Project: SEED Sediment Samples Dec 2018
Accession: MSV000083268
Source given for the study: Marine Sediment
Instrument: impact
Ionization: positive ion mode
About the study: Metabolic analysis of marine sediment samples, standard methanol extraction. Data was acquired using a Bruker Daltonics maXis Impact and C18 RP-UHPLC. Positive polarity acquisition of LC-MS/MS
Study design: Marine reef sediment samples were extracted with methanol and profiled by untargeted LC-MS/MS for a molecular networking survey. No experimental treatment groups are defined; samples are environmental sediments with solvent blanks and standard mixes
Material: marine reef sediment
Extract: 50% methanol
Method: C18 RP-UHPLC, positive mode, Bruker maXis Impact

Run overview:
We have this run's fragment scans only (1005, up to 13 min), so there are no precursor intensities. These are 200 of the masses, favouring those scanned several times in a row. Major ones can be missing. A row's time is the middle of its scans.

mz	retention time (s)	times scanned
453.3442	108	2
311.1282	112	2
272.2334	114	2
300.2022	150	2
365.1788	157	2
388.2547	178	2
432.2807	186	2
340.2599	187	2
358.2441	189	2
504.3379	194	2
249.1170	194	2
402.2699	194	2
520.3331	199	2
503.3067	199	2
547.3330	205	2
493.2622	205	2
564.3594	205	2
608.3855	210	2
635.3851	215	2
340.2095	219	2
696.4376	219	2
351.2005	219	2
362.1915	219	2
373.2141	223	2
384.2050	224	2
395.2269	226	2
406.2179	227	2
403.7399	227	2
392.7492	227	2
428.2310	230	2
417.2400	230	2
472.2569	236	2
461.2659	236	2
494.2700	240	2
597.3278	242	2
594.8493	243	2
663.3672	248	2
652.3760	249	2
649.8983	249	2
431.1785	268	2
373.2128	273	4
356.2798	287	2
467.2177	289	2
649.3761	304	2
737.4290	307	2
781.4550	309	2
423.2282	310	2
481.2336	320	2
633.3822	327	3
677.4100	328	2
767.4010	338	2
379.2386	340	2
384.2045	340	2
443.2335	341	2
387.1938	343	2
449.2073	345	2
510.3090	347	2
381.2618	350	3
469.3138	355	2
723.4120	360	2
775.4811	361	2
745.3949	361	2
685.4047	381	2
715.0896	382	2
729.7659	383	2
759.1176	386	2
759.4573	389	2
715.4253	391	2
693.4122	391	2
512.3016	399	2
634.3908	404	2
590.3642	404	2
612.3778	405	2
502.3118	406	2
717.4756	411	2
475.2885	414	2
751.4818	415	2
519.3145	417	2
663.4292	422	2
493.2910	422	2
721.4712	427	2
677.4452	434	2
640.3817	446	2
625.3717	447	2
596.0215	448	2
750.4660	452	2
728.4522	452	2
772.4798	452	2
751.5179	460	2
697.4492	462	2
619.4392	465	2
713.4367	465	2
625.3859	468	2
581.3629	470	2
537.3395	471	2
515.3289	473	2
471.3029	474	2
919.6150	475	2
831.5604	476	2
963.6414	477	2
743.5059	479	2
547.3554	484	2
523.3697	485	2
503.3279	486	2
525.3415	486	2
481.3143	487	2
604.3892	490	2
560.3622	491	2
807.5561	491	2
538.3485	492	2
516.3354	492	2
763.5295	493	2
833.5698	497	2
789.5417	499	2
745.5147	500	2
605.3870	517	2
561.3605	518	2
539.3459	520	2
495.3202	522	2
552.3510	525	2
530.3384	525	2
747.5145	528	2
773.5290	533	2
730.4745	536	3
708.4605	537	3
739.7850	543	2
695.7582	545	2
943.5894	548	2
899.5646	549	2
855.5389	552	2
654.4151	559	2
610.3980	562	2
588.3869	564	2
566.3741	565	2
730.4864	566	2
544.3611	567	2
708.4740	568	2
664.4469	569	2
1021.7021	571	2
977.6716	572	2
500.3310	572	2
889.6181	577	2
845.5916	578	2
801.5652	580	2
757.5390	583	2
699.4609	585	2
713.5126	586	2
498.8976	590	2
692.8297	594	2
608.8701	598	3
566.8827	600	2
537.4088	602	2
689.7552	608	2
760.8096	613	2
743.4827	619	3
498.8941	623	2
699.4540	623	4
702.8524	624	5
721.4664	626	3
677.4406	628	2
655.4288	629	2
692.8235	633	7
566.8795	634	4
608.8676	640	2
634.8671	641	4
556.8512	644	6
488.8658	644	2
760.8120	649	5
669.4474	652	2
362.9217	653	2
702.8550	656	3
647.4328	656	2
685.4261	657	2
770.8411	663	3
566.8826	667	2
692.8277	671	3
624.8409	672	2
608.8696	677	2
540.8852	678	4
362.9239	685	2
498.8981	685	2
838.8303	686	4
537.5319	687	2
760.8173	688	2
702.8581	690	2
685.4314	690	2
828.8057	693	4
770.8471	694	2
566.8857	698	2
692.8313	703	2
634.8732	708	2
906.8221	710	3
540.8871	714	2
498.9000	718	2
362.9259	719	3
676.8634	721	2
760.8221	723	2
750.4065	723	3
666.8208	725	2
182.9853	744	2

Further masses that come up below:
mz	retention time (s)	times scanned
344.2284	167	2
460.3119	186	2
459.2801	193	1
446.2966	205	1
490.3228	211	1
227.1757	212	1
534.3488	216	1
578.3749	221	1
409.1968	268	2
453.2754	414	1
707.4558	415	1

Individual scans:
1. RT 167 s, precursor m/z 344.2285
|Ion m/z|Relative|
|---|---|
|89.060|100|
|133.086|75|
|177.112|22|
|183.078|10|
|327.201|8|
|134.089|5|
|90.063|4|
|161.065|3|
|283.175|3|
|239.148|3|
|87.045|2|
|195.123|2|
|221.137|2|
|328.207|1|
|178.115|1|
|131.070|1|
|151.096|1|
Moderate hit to heptaethylene glycol, OCCOCCOCCOCCOCCOCCOCCO; C14H30O8 as [M+NH4]+. The formula is firmer than the structure.
Assigned peaks: m/z 87.045 C4H7O2+; m/z 89.060 C4H9O2+; m/z 133.086 C6H13O3+; m/z 195.123 C8H19O5+ loss of C6H15NO3

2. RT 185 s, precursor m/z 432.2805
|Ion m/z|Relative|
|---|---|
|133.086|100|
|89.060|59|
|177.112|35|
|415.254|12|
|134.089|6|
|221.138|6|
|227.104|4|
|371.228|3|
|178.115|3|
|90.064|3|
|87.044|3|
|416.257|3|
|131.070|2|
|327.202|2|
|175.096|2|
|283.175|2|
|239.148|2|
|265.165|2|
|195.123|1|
[M+NH4]+ of C18H38O10, probably Nonaethylene glycol, OCCOCCOCCOCCOCCOCCOCCOCCOCCO.
Assigned peaks: m/z 89.060 C4H9O2+; m/z 133.086 C6H13O3+; m/z 177.112 C8H17O4+; m/z 221.138 C10H21O5+; m/z 415.254 C18H39O10+ loss of NH3
Possible structures for C18H38O10 [M+NH4]+ (probability): Nonaethylene glycol, OCCOCCOCCOCCOCCOCCOCCOCCOCCO: 0.87; not listed: 0.13

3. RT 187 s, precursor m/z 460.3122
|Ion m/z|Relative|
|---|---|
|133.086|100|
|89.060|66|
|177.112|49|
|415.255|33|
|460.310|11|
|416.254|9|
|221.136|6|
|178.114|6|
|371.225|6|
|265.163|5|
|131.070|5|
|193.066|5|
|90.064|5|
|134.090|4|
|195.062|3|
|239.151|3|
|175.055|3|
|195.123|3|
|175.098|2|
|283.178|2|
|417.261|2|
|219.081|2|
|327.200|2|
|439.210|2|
[M+NH4]+ of C20H42O10; best candidate, uncertain: PEG-10EO, CCOCCOCCOCCOCCOCCOCCOCCOCCOCCO.
Assigned peaks: m/z 89.060 C4H9O2+; m/z 131.070 C6H11O3+; m/z 133.086 C6H13O3+; m/z 177.112 C8H17O4+; m/z 460.310 precursor
Possible structures for C20H42O10 [M+NH4]+ (probability): PEG-10EO, CCOCCOCCOCCOCCOCCOCCOCCOCCOCCO: 0.54; not listed: 0.46

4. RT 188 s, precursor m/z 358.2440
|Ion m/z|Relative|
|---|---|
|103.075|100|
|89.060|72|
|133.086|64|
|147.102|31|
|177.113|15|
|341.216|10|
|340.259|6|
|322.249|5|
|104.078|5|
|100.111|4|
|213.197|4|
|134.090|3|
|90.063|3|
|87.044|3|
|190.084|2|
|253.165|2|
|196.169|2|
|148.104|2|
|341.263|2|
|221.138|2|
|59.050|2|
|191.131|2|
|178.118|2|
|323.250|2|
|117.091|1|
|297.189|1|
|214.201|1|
[M+NH4]+ of C15H32O8, probably COCCOCCOCCOCCOCCOCCOCCO.
Assigned peaks: m/z 89.060 C4H9O2+; m/z 103.075 C5H11O2+; m/z 133.086 C6H13O3+; m/z 147.102 C7H15O3+; m/z 177.113 C8H17O4+; m/z 341.216 C15H33O8+ loss of NH3
Possible structures for C15H32O8 [M+NH4]+ (probability): COCCOCCOCCOCCOCCOCCOCCO: 0.76; not listed: 0.24

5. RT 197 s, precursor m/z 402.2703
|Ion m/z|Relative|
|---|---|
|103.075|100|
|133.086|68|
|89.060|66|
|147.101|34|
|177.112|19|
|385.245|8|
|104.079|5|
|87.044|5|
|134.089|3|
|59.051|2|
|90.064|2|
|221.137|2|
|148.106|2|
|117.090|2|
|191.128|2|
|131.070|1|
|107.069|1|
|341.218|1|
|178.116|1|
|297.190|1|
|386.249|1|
[M+NH4]+ of C17H36O9, probably COCCOCCOCCOCCOCCOCCOCCOCCO. Class: Organooxygen compounds.
Assigned peaks: m/z 87.044 C4H7O2+; m/z 89.060 C4H9O2+; m/z 103.075 C5H11O2+; m/z 133.086 C6H13O3+; m/z 147.101 C7H15O3+; m/z 177.112 C8H17O4+
Possible structures for C17H36O9 [M+NH4]+ (probability): COCCOCCOCCOCCOCCOCCOCCOCCO: 0.77; not listed: 0.23

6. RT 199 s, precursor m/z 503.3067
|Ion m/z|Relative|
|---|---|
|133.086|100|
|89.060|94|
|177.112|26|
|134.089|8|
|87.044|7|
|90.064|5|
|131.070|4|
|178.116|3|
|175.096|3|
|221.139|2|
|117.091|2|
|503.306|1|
Putatively undecaethylene glycol (C22H46O12, [M+H]+): OCCOCCOCCOCCOCCOCCOCCOCCOCCOCCOCCO.
Assigned peaks: m/z 87.044 C4H7O2+; m/z 89.060 C4H9O2+; m/z 117.091 C6H13O2+; m/z 131.070 C6H11O3+; m/z 133.086 C6H13O3+; m/z 175.096 C8H15O4+; m/z 177.112 C8H17O4+; m/z 503.306 precursor

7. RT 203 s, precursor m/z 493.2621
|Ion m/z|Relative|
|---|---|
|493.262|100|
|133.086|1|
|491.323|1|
[M+Na]+ of C21H42O11; best candidate, uncertain: CCOC(=O)CCOCCOCCOCCOCCOCCOCCOCCOCCO. This ion alone may not settle the call.
Assigned peaks: m/z 133.086 C6H13O3+; m/z 493.262 precursor

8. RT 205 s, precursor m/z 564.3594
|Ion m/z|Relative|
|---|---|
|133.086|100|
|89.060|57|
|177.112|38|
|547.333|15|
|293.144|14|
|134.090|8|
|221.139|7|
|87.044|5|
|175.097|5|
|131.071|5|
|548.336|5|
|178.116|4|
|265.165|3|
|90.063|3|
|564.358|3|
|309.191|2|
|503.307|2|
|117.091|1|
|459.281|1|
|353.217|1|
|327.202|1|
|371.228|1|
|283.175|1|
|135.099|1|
Level 2: dodecaethylene glycol | C24H50O13 | [M+NH4]+ | OCCOCCOCCOCCOCCOCCOCCOCCOCCOCCOCCOCCO.
Assigned peaks: m/z 87.044 C4H7O2+; m/z 89.060 C4H9O2+; m/z 117.091 C6H13O2+; m/z 131.071 C6H11O3+; m/z 133.086 C6H13O3+; m/z 175.097 C8H15O4+; m/z 177.112 C8H17O4+; m/z 221.139 C10H21O5+; m/z 265.165 C12H25O6+; m/z 309.191 C14H29O7+; m/z 503.307 C22H47O12+ loss of C2H7NO; m/z 547.333 C24H51O13+ loss of NH3; m/z 564.358 precursor

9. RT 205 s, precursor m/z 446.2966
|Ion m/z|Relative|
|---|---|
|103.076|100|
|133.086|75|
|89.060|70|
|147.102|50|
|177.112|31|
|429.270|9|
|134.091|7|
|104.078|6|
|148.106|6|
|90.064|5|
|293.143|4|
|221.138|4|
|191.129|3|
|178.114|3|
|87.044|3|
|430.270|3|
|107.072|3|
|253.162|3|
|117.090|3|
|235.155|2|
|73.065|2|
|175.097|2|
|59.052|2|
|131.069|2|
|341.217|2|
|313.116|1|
[M+NH4]+ of C19H40O10, probably nonaethylene glycol monomethyl ether, COCCOCCOCCOCCOCCOCCOCCOCCOCCO. Class: Organooxygen compounds.
Assigned peaks: m/z 89.060 C4H9O2+; m/z 103.076 C5H11O2+; m/z 133.086 C6H13O3+; m/z 147.102 C7H15O3+; m/z 177.112 C8H17O4+; m/z 429.270 C19H41O10+ loss of NH3
Possible structures for C19H40O10 [M+NH4]+ (probability): nonaethylene glycol monomethyl ether, COCCOCCOCCOCCOCCOCCOCCOCCOCCO: 0.73; not listed: 0.27

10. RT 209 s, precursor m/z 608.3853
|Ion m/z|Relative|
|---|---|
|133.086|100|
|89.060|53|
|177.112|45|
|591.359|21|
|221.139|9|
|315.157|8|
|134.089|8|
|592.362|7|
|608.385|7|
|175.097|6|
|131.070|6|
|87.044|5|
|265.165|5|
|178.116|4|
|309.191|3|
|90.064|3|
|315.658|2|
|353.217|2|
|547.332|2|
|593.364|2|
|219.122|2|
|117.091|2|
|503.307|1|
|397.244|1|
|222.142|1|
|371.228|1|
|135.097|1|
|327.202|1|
Putatively HO-PEG13-OH (C26H54O14, [M+NH4]+): C(COCCOCCOCCOCCOCCOCCO)OCCOCCOCCOCCOCCOCCO.
Assigned peaks: m/z 87.044 C4H7O2+; m/z 89.060 C4H9O2+; m/z 117.091 C6H13O2+; m/z 133.086 C6H13O3+; m/z 177.112 C8H17O4+; m/z 219.122 C10H19O5+; m/z 221.139 C10H21O5+; m/z 265.165 C12H25O6+; m/z 309.191 C14H29O7+; m/z 608.385 precursor

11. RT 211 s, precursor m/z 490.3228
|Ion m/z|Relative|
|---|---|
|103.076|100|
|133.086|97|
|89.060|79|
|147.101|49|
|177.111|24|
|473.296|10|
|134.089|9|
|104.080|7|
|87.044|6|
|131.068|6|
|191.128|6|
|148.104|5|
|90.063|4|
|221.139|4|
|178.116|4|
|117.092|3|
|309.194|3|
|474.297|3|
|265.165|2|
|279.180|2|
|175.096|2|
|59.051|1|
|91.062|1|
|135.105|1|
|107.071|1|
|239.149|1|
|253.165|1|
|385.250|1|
[M+NH4]+ of C21H44O11, probably COCCOCCOCCOCCOCCOCCOCCOCCOCCOCCO. Class: Organooxygen compounds.
Assigned peaks: m/z 87.044 C4H7O2+; m/z 89.060 C4H9O2+; m/z 103.076 C5H11O2+; m/z 133.086 C6H13O3+; m/z 147.101 C7H15O3+; m/z 177.111 C8H17O4+; m/z 191.128 C9H19O4+; m/z 473.296 C21H45O11+ loss of NH3
Possible structures for C21H44O11 [M+NH4]+ (probability): COCCOCCOCCOCCOCCOCCOCCOCCOCCOCCO: 0.75; not listed: 0.25

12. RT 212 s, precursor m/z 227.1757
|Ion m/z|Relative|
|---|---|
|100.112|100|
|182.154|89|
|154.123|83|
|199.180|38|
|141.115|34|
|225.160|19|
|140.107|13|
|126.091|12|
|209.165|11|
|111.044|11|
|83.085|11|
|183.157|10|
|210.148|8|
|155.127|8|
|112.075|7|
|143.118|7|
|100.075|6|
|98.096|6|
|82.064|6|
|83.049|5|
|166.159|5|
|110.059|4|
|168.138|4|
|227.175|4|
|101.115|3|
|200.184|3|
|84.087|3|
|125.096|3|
[M+H]+ of C12H22N2O2; best candidate, uncertain: 1,8-diazacyclotetradecane-2,7-dione, O=C1CCCCC(=O)NCCCCCCN1.
Assigned peaks: m/z 82.064 C5H8N+ loss of C7H15NO2; m/z 83.049 C5H7O+ loss of C7H16N2O; m/z 83.085 C6H11+ loss of C6H12N2O2; m/z 98.096 C6H12N+ loss of C6H11NO2; m/z 100.075 C5H10NO+ loss of C7H13NO; m/z 100.112 C6H14N+ loss of C6H9NO2; m/z 110.059 C6H8NO+ loss of C6H15NO; m/z 111.044 C6H7O2+ loss of C6H16N2; m/z 112.075 C6H10NO+ loss of C6H13NO; m/z 126.091 C7H12NO+ loss of C5H11NO; m/z 140.107 C8H14NO+ loss of C4H9NO; m/z 154.123 C9H16NO+ loss of C3H7NO; m/z 166.159 C11H20N+ loss of CH3NO2; m/z 182.154 C11H20NO+ loss of CH3NO; m/z 199.180 C11H23N2O+ loss of CO; m/z 209.165 C12H21N2O+ loss of H2O; m/z 210.148 C12H20NO2+ loss of NH3; m/z 227.175 precursor
Possible structures for C12H22N2O2 [M+H]+ (probability): 1,8-diazacyclotetradecane-2,7-dione, O=C1CCCCC(=O)NCCCCCCN1: 0.58; not listed: 0.42

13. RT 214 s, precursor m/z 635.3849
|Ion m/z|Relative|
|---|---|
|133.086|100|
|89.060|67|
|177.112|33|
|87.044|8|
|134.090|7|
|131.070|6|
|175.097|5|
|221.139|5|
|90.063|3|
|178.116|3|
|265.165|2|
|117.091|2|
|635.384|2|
[M+H]+ of C28H58O15, probably HO-PEG14-OH, OCCOCCOCCOCCOCCOCCOCCOCCOCCOCCOCCOCCOCCOCCO.
Assigned peaks: m/z 87.044 C4H7O2+; m/z 89.060 C4H9O2+; m/z 131.070 C6H11O3+; m/z 133.086 C6H13O3+; m/z 175.097 C8H15O4+; m/z 177.112 C8H17O4+; m/z 221.139 C10H21O5+; m/z 635.384 precursor
Possible structures for C28H58O15 [M+H]+ (probability): HO-PEG14-OH, OCCOCCOCCOCCOCCOCCOCCOCCOCCOCCOCCOCCOCCOCCO: 0.82; not listed: 0.18

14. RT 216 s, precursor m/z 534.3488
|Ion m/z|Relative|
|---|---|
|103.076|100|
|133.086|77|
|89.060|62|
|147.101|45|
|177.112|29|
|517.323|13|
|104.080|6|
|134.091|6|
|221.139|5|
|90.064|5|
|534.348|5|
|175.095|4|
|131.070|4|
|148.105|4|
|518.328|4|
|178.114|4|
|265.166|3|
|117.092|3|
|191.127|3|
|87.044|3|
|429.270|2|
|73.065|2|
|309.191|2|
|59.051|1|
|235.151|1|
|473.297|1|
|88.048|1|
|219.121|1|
[M+NH4]+ of C23H48O12, probably COCCOCCOCCOCCOCCOCCOCCOCCOCCOCCOCCO. Class: Organooxygen compounds.
Assigned peaks: m/z 89.060 C4H9O2+; m/z 103.076 C5H11O2+; m/z 133.086 C6H13O3+; m/z 147.101 C7H15O3+; m/z 177.112 C8H17O4+; m/z 221.139 C10H21O5+; m/z 517.323 C23H49O12+ loss of NH3; m/z 534.348 precursor
Possible structures for C23H48O12 [M+NH4]+ (probability): COCCOCCOCCOCCOCCOCCOCCOCCOCCOCCOCCO: 0.77; not listed: 0.23

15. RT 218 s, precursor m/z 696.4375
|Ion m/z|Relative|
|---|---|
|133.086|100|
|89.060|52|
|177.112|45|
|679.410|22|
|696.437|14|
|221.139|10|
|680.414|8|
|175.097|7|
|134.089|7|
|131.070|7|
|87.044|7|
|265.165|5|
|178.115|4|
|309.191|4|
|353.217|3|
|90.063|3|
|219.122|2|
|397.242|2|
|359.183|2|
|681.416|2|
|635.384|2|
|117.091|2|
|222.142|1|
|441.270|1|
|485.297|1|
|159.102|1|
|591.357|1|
[M+NH4]+ of C30H62O16, probably HO-PEG15-OH, OCCOCCOCCOCCOCCOCCOCCOCCOCCOCCOCCOCCOCCOCCOCCO.
Assigned peaks: m/z 87.044 C4H7O2+; m/z 89.060 C4H9O2+; m/z 131.070 C6H11O3+; m/z 133.086 C6H13O3+; m/z 175.097 C8H15O4+; m/z 177.112 C8H17O4+; m/z 221.139 C10H21O5+; m/z 265.165 C12H25O6+; m/z 679.410 C30H63O16+ loss of NH3; m/z 696.437 precursor
Possible structures for C30H62O16 [M+NH4]+ (probability): HO-PEG15-OH, OCCOCCOCCOCCOCCOCCOCCOCCOCCOCCOCCOCCOCCOCCOCCO: 0.76; not listed: 0.24

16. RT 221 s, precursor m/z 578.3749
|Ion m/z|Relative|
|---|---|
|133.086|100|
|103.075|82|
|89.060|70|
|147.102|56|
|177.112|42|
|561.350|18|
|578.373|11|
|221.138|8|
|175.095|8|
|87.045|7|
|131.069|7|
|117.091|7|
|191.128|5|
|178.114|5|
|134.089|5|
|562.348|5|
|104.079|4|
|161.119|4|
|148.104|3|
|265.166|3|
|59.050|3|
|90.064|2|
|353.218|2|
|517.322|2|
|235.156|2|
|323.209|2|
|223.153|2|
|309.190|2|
[M+NH4]+ of C25H52O13, probably COCCOCCOCCOCCOCCOCCOCCOCCOCCOCCOCCOCCO. Class: Organooxygen compounds.
Assigned peaks: m/z 89.060 C4H9O2+; m/z 103.075 C5H11O2+; m/z 117.091 C6H13O2+; m/z 133.086 C6H13O3+; m/z 147.102 C7H15O3+; m/z 175.095 C8H15O4+; m/z 177.112 C8H17O4+; m/z 191.128 C9H19O4+; m/z 221.138 C10H21O5+; m/z 578.373 precursor
Possible structures for C25H52O13 [M+NH4]+ (probability): COCCOCCOCCOCCOCCOCCOCCOCCOCCOCCOCCOCCO: 0.70; not listed: 0.30

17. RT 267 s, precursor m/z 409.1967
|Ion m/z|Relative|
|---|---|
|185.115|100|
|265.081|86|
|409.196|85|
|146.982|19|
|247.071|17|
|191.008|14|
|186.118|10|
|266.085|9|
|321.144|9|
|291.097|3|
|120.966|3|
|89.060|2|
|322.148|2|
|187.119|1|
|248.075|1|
[M+Na]+ of C16H35O8P; best candidate, uncertain: bis[2-(2-butoxyethoxy)ethyl] hydrogen phosphate, CCCCOCCOCCOP(=O)(O)OCCOCCOCCCC.
Assigned peaks: m/z 146.982 C2H5NaO4P+; m/z 185.115 C8H18NaO3+; m/z 191.008 C4H9NaO5P+; m/z 247.071 C8H17NaO5P+ loss of C8H18O3; m/z 265.081 C8H19NaO6P+ loss of C8H16O2; m/z 321.144 C12H27NaO6P+ loss of C4H8O2; m/z 409.196 precursor
Possible structures for C16H35O8P [M+Na]+ (probability): bis[2-(2-butoxyethoxy)ethyl] hydrogen phosphate, CCCCOCCOCCOP(=O)(O)OCCOCCOCCCC: 0.69; not listed: 0.31

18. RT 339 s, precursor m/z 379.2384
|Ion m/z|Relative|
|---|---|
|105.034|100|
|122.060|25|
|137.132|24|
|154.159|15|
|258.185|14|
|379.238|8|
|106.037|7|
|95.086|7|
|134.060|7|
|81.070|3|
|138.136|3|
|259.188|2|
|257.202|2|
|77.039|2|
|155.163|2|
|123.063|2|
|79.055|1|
[M+H]+ of C24H30N2O2; best candidate, uncertain: N-[(5-benzamido-1,3,3-trimethylcyclohexyl)methyl]benzamide, CC1(C)CC(NC(=O)c2ccccc2)CC(C)(CNC(=O)c2ccccc2)C1.
Assigned peaks: m/z 95.086 C7H11+; m/z 105.034 C7H5O+; m/z 122.060 C7H8NO+; m/z 134.060 C8H8NO+; m/z 137.132 C10H17+; m/z 154.159 C10H20N+; m/z 258.185 C17H24NO+ loss of C7H7NO; m/z 379.238 precursor
Possible structures for C24H30N2O2 [M+H]+ (probability): N-[(5-benzamido-1,3,3-trimethylcyclohexyl)methyl]benzamide, CC1(C)CC(NC(=O)c2ccccc2)CC(C)(CNC(=O)c2ccccc2)C1: 0.65; N-[4-(2-benzamidopropan-2-yl)-1-methylcyclohexyl]benzamide, CC1(NC(=O)c2ccccc2)CCC(C(C)(C)NC(=O)c2ccccc2)CC1: 0.04; not listed: 0.31

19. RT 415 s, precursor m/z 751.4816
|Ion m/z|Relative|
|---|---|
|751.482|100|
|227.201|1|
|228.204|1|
[M+Na]+ of C36H72O14; a weak lead is CCCCCCCCCCCC(=O)OCCOCCOCCOCCOCCOCCOCCOCCOCCOCCOCCOCCO or something close to it.
Assigned peaks: m/z 227.201 C14H27O2+; m/z 751.482 precursor

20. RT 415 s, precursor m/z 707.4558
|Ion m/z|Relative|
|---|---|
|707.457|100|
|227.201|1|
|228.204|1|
Likely CCCCCCCCCCCC(=O)OCCOCCOCCOCCOCCOCCOCCOCCOCCOCCOCCO or a close isomer (C34H68O13, [M+Na]+).
Assigned peaks: m/z 227.201 C14H27O2+; m/z 707.457 precursor

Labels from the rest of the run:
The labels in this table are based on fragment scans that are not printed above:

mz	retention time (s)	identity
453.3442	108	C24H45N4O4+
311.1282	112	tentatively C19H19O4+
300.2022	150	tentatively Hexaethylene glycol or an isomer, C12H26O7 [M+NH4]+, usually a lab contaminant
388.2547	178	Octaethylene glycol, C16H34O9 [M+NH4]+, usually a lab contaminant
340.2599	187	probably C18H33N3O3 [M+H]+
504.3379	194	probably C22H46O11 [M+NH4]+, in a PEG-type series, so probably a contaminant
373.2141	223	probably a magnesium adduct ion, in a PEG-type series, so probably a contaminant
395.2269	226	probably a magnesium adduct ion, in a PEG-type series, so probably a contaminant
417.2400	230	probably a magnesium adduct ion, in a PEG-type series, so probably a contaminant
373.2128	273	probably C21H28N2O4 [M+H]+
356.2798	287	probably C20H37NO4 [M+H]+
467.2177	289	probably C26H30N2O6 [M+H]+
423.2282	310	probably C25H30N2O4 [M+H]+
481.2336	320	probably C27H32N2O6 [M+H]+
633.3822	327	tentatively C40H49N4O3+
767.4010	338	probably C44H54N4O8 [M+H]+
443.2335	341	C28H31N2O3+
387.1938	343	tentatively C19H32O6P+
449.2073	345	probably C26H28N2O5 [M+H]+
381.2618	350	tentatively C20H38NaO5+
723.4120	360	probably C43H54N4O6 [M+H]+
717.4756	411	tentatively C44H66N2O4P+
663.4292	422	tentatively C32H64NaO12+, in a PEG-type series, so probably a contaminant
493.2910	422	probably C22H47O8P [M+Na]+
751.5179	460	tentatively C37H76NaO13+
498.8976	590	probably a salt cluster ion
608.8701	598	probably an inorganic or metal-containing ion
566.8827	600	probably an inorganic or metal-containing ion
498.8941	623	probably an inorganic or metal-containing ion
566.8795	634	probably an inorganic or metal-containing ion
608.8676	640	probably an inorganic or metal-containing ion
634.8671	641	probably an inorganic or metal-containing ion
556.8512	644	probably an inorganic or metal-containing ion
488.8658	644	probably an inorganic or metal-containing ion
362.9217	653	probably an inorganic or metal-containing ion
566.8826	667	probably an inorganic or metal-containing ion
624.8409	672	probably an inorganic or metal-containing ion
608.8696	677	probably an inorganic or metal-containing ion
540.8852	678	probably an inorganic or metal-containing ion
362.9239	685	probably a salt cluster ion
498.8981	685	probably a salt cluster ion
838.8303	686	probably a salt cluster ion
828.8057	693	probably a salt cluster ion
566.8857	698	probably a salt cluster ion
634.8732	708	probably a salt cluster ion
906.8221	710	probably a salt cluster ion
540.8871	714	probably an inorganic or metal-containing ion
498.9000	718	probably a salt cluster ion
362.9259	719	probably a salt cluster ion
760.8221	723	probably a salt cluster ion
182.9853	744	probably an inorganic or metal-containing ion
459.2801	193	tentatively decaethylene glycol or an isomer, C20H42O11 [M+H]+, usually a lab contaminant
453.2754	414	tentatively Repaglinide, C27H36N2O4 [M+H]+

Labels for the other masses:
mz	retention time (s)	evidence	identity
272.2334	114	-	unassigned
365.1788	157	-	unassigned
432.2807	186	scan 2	likely Nonaethylene glycol, C18H38O10 [M+NH4]+, usually a lab contaminant
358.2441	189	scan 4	likely COCCOCCOCCOCCOCCOCCOCCO, C15H32O8 [M+NH4]+, usually a lab contaminant
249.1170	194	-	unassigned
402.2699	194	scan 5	likely COCCOCCOCCOCCOCCOCCOCCOCCO, C17H36O9 [M+NH4]+, usually a lab contaminant
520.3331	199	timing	probably [M+NH4]+ of the molecule that gives 503.3067 (putatively undecaethylene glycol), usually a lab contaminant
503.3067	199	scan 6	putatively undecaethylene glycol, C22H46O12 [M+H]+, usually a lab contaminant
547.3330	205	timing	probably [M+H]+ of the molecule that gives 564.3594 (putatively dodecaethylene glycol), usually a lab contaminant
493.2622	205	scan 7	tentatively CCOC(=O)CCOCCOCCOCCOCCOCCOCCOCCOCCO, C21H42O11 [M+Na]+, usually a lab contaminant
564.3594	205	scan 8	putatively dodecaethylene glycol, C24H50O13 [M+NH4]+, usually a lab contaminant
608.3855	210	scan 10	putatively HO-PEG13-OH, C26H54O14 [M+NH4]+, usually a lab contaminant
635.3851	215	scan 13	likely HO-PEG14-OH, C28H58O15 [M+H]+, usually a lab contaminant
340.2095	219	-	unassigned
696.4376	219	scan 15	likely HO-PEG15-OH, C30H62O16 [M+NH4]+, usually a lab contaminant
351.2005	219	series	probably an ethoxylated polymer, in a series 44.026 Da apart in neutral mass
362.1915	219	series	probably an ethoxylated polymer, in a series 44.026 Da apart in neutral mass
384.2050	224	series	probably an ethoxylated polymer, in a series 44.026 Da apart in neutral mass
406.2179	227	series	probably an ethoxylated polymer, in a series 44.026 Da apart in neutral mass
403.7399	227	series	probably an ethoxylated polymer, in a series 44.026 Da apart in neutral mass
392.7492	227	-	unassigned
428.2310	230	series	probably an ethoxylated polymer, in a series 44.026 Da apart in neutral mass
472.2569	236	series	probably an ethoxylated polymer, in a series 44.026 Da apart in neutral mass
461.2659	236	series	probably an ethoxylated polymer, in a series 44.026 Da apart in neutral mass
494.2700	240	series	probably an ethoxylated polymer, in a series 44.026 Da apart in neutral mass
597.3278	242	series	probably an ethoxylated polymer, in a series 44.026 Da apart in neutral mass
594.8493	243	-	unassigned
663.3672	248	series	probably an ethoxylated polymer, in a series 44.026 Da apart in neutral mass
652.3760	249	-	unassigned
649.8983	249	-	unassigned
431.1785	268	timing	probably [M+2Na-H]+ of the molecule that gives 409.1968 (C16H35O8P), usually a lab contaminant
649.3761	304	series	probably an ethoxylated polymer, in a series 44.026 Da apart in neutral mass
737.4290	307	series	probably an ethoxylated polymer, in a series 44.026 Da apart in neutral mass
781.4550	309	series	probably an ethoxylated polymer, in a series 44.026 Da apart in neutral mass
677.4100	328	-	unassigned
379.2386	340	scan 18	tentatively N-[(5-benzamido-1,3,3-trimethylcyclohexyl)methyl]benzamide, C24H30N2O2 [M+H]+, usually a lab contaminant
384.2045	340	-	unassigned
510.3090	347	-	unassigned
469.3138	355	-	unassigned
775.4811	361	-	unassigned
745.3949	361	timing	probably [M+Na]+ of the molecule that gives 723.4120 (C43H54N4O6)
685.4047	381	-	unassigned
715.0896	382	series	probably an ethoxylated polymer, in a series 44.026 Da apart in neutral mass
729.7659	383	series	probably an ethoxylated polymer, in a series 44.026 Da apart in neutral mass
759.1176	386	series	probably an ethoxylated polymer, in a series 44.026 Da apart in neutral mass
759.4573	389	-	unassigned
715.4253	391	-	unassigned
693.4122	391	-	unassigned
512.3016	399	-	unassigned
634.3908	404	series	probably an ethoxylated polymer, in a series 44.026 Da apart in neutral mass
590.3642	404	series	probably an ethoxylated polymer, in a series 44.026 Da apart in neutral mass
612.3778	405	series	probably an ethoxylated polymer, in a series 44.026 Da apart in neutral mass
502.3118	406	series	probably an ethoxylated polymer, in a series 44.026 Da apart in neutral mass
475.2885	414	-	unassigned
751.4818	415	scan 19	tentatively CCCCCCCCCCCC(=O)OCCOCCOCCOCCOCCOCCOCCOCCOCCOCCOCCOCCO or an isomer, C36H72O14 [M+Na]+, usually a lab contaminant
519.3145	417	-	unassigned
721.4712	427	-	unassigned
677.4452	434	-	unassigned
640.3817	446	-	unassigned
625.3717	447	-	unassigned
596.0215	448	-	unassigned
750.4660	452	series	probably an ethoxylated polymer, in a series 44.026 Da apart in neutral mass
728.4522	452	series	probably an ethoxylated polymer, in a series 44.026 Da apart in neutral mass
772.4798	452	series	probably an ethoxylated polymer, in a series 44.026 Da apart in neutral mass
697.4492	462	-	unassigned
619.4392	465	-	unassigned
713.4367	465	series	probably an ethoxylated polymer, in a series 44.026 Da apart in neutral mass
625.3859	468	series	probably an ethoxylated polymer, in a series 44.026 Da apart in neutral mass
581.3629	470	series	probably an ethoxylated polymer, in a series 44.026 Da apart in neutral mass
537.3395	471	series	probably an ethoxylated polymer, in a series 44.026 Da apart in neutral mass
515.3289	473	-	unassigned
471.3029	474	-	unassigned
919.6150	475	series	probably an ethoxylated polymer, in a series 44.026 Da apart in neutral mass
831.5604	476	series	probably an ethoxylated polymer, in a series 44.026 Da apart in neutral mass
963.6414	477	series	probably an ethoxylated polymer, in a series 44.026 Da apart in neutral mass
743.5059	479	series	probably an ethoxylated polymer, in a series 44.026 Da apart in neutral mass
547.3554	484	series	probably an ethoxylated polymer, in a series 44.026 Da apart in neutral mass
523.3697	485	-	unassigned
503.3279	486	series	probably an ethoxylated polymer, in a series 44.026 Da apart in neutral mass
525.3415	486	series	probably an ethoxylated polymer, in a series 44.026 Da apart in neutral mass
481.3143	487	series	probably an ethoxylated polymer, in a series 44.026 Da apart in neutral mass
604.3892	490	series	probably an ethoxylated polymer, in a series 44.026 Da apart in neutral mass
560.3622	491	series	probably an ethoxylated polymer, in a series 44.026 Da apart in neutral mass
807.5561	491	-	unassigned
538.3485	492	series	probably an ethoxylated polymer, in a series 44.026 Da apart in neutral mass
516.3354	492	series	probably an ethoxylated polymer, in a series 44.026 Da apart in neutral mass
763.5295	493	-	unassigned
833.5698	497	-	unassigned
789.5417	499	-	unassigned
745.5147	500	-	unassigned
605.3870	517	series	probably an ethoxylated polymer, in a series 44.026 Da apart in neutral mass
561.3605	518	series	probably an ethoxylated polymer, in a series 44.026 Da apart in neutral mass
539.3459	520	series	probably an ethoxylated polymer, in a series 44.026 Da apart in neutral mass
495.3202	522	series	probably an ethoxylated polymer, in a series 44.026 Da apart in neutral mass
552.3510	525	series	probably an ethoxylated polymer, in a series 44.026 Da apart in neutral mass
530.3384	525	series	probably an ethoxylated polymer, in a series 44.026 Da apart in neutral mass
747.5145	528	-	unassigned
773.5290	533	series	probably an ethoxylated polymer, in a series 44.026 Da apart in neutral mass
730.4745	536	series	probably an ethoxylated polymer, in a series 44.026 Da apart in neutral mass
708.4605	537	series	probably an ethoxylated polymer, in a series 44.026 Da apart in neutral mass
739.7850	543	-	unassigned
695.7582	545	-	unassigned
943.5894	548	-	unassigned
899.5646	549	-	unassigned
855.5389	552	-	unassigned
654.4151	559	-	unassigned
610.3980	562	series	probably an ethoxylated polymer, in a series 44.026 Da apart in neutral mass
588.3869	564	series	probably an ethoxylated polymer, in a series 44.026 Da apart in neutral mass
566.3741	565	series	probably an ethoxylated polymer, in a series 44.026 Da apart in neutral mass
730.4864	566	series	probably an ethoxylated polymer, in a series 44.026 Da apart in neutral mass
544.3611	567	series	probably an ethoxylated polymer, in a series 44.026 Da apart in neutral mass
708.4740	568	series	probably an ethoxylated polymer, in a series 44.026 Da apart in neutral mass
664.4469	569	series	probably an ethoxylated polymer, in a series 44.026 Da apart in neutral mass
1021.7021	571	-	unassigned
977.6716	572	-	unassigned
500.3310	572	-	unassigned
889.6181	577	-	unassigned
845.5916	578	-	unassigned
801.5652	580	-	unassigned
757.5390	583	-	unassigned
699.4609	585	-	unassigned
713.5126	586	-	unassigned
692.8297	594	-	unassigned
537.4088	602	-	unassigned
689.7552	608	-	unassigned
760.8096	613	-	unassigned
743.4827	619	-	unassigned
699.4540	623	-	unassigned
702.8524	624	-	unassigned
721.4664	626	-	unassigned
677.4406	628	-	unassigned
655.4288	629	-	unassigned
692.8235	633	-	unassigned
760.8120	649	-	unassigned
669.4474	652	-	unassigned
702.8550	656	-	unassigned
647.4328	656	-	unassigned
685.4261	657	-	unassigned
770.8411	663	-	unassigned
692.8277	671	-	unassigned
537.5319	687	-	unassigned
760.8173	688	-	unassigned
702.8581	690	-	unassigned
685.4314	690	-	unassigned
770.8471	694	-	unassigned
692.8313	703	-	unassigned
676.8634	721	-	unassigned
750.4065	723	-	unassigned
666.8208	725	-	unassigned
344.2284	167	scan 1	tentatively heptaethylene glycol or an isomer, C14H30O8 [M+NH4]+, usually a lab contaminant
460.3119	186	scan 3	tentatively PEG-10EO, C20H42O10 [M+NH4]+, usually a lab contaminant
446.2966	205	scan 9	likely nonaethylene glycol monomethyl ether, C19H40O10 [M+NH4]+, usually a lab contaminant
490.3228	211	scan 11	likely COCCOCCOCCOCCOCCOCCOCCOCCOCCOCCO, C21H44O11 [M+NH4]+, usually a lab contaminant
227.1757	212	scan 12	tentatively 1,8-diazacyclotetradecane-2,7-dione, C12H22N2O2 [M+H]+, usually a lab contaminant
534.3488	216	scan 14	likely COCCOCCOCCOCCOCCOCCOCCOCCOCCOCCOCCO, C23H48O12 [M+NH4]+, usually a lab contaminant
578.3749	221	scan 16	likely COCCOCCOCCOCCOCCOCCOCCOCCOCCOCCOCCOCCO, C25H52O13 [M+NH4]+, usually a lab contaminant
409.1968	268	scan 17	tentatively bis[2-(2-butoxyethoxy)ethyl] hydrogen phosphate, C16H35O8P [M+Na]+, usually a lab contaminant
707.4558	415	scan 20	likely CCCCCCCCCCCC(=O)OCCOCCOCCOCCOCCOCCOCCOCCOCCOCCOCCO or an isomer, C34H68O13 [M+Na]+, usually a lab contaminant

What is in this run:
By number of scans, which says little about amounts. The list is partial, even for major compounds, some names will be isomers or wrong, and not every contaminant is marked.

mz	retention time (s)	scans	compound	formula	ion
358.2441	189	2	likely COCCOCCOCCOCCOCCOCCOCCO, usually a lab contaminant	C15H32O8	[M+NH4]+
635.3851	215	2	likely HO-PEG14-OH, usually a lab contaminant	C28H58O15	[M+H]+
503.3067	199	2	putatively undecaethylene glycol, usually a lab contaminant	C22H46O12	[M+H]+
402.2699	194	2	likely COCCOCCOCCOCCOCCOCCOCCOCCO, usually a lab contaminant	C17H36O9	[M+NH4]+
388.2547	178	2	Octaethylene glycol, usually a lab contaminant	C16H34O9	[M+NH4]+
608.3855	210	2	putatively HO-PEG13-OH, usually a lab contaminant	C26H54O14	[M+NH4]+
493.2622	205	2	tentatively CCOC(=O)CCOCCOCCOCCOCCOCCOCCOCCOCCO, usually a lab contaminant	C21H42O11	[M+Na]+
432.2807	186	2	likely Nonaethylene glycol, usually a lab contaminant	C18H38O10	[M+NH4]+
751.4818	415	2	tentatively CCCCCCCCCCCC(=O)OCCOCCOCCOCCOCCOCCOCCOCCOCCOCCOCCOCCO or an isomer, usually a lab contaminant	C36H72O14	[M+Na]+
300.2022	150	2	tentatively Hexaethylene glycol or an isomer, usually a lab contaminant	C12H26O7	[M+NH4]+
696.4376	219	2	likely HO-PEG15-OH, usually a lab contaminant	C30H62O16	[M+NH4]+
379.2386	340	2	tentatively N-[(5-benzamido-1,3,3-trimethylcyclohexyl)methyl]benzamide, usually a lab contaminant	C24H30N2O2	[M+H]+
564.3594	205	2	putatively dodecaethylene glycol, usually a lab contaminant	C24H50O13	[M+NH4]+
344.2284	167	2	tentatively heptaethylene glycol or an isomer, usually a lab contaminant	C14H30O8	[M+NH4]+
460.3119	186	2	tentatively PEG-10EO, usually a lab contaminant	C20H42O10	[M+NH4]+
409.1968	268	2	tentatively bis[2-(2-butoxyethoxy)ethyl] hydrogen phosphate, usually a lab contaminant	C16H35O8P	[M+Na]+
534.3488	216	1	likely COCCOCCOCCOCCOCCOCCOCCOCCOCCOCCOCCO, usually a lab contaminant	C23H48O12	[M+NH4]+
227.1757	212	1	tentatively 1,8-diazacyclotetradecane-2,7-dione, usually a lab contaminant	C12H22N2O2	[M+H]+
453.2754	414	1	tentatively Repaglinide	C27H36N2O4	[M+H]+
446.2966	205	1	likely nonaethylene glycol monomethyl ether, usually a lab contaminant	C19H40O10	[M+NH4]+
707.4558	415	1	likely CCCCCCCCCCCC(=O)OCCOCCOCCOCCOCCOCCOCCOCCOCCOCCOCCO or an isomer, usually a lab contaminant	C34H68O13	[M+Na]+
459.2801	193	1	tentatively decaethylene glycol or an isomer, usually a lab contaminant	C20H42O11	[M+H]+
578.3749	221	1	likely COCCOCCOCCOCCOCCOCCOCCOCCOCCOCCOCCOCCO, usually a lab contaminant	C25H52O13	[M+NH4]+
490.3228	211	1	likely COCCOCCOCCOCCOCCOCCOCCOCCOCCOCCO, usually a lab contaminant	C21H44O11	[M+NH4]+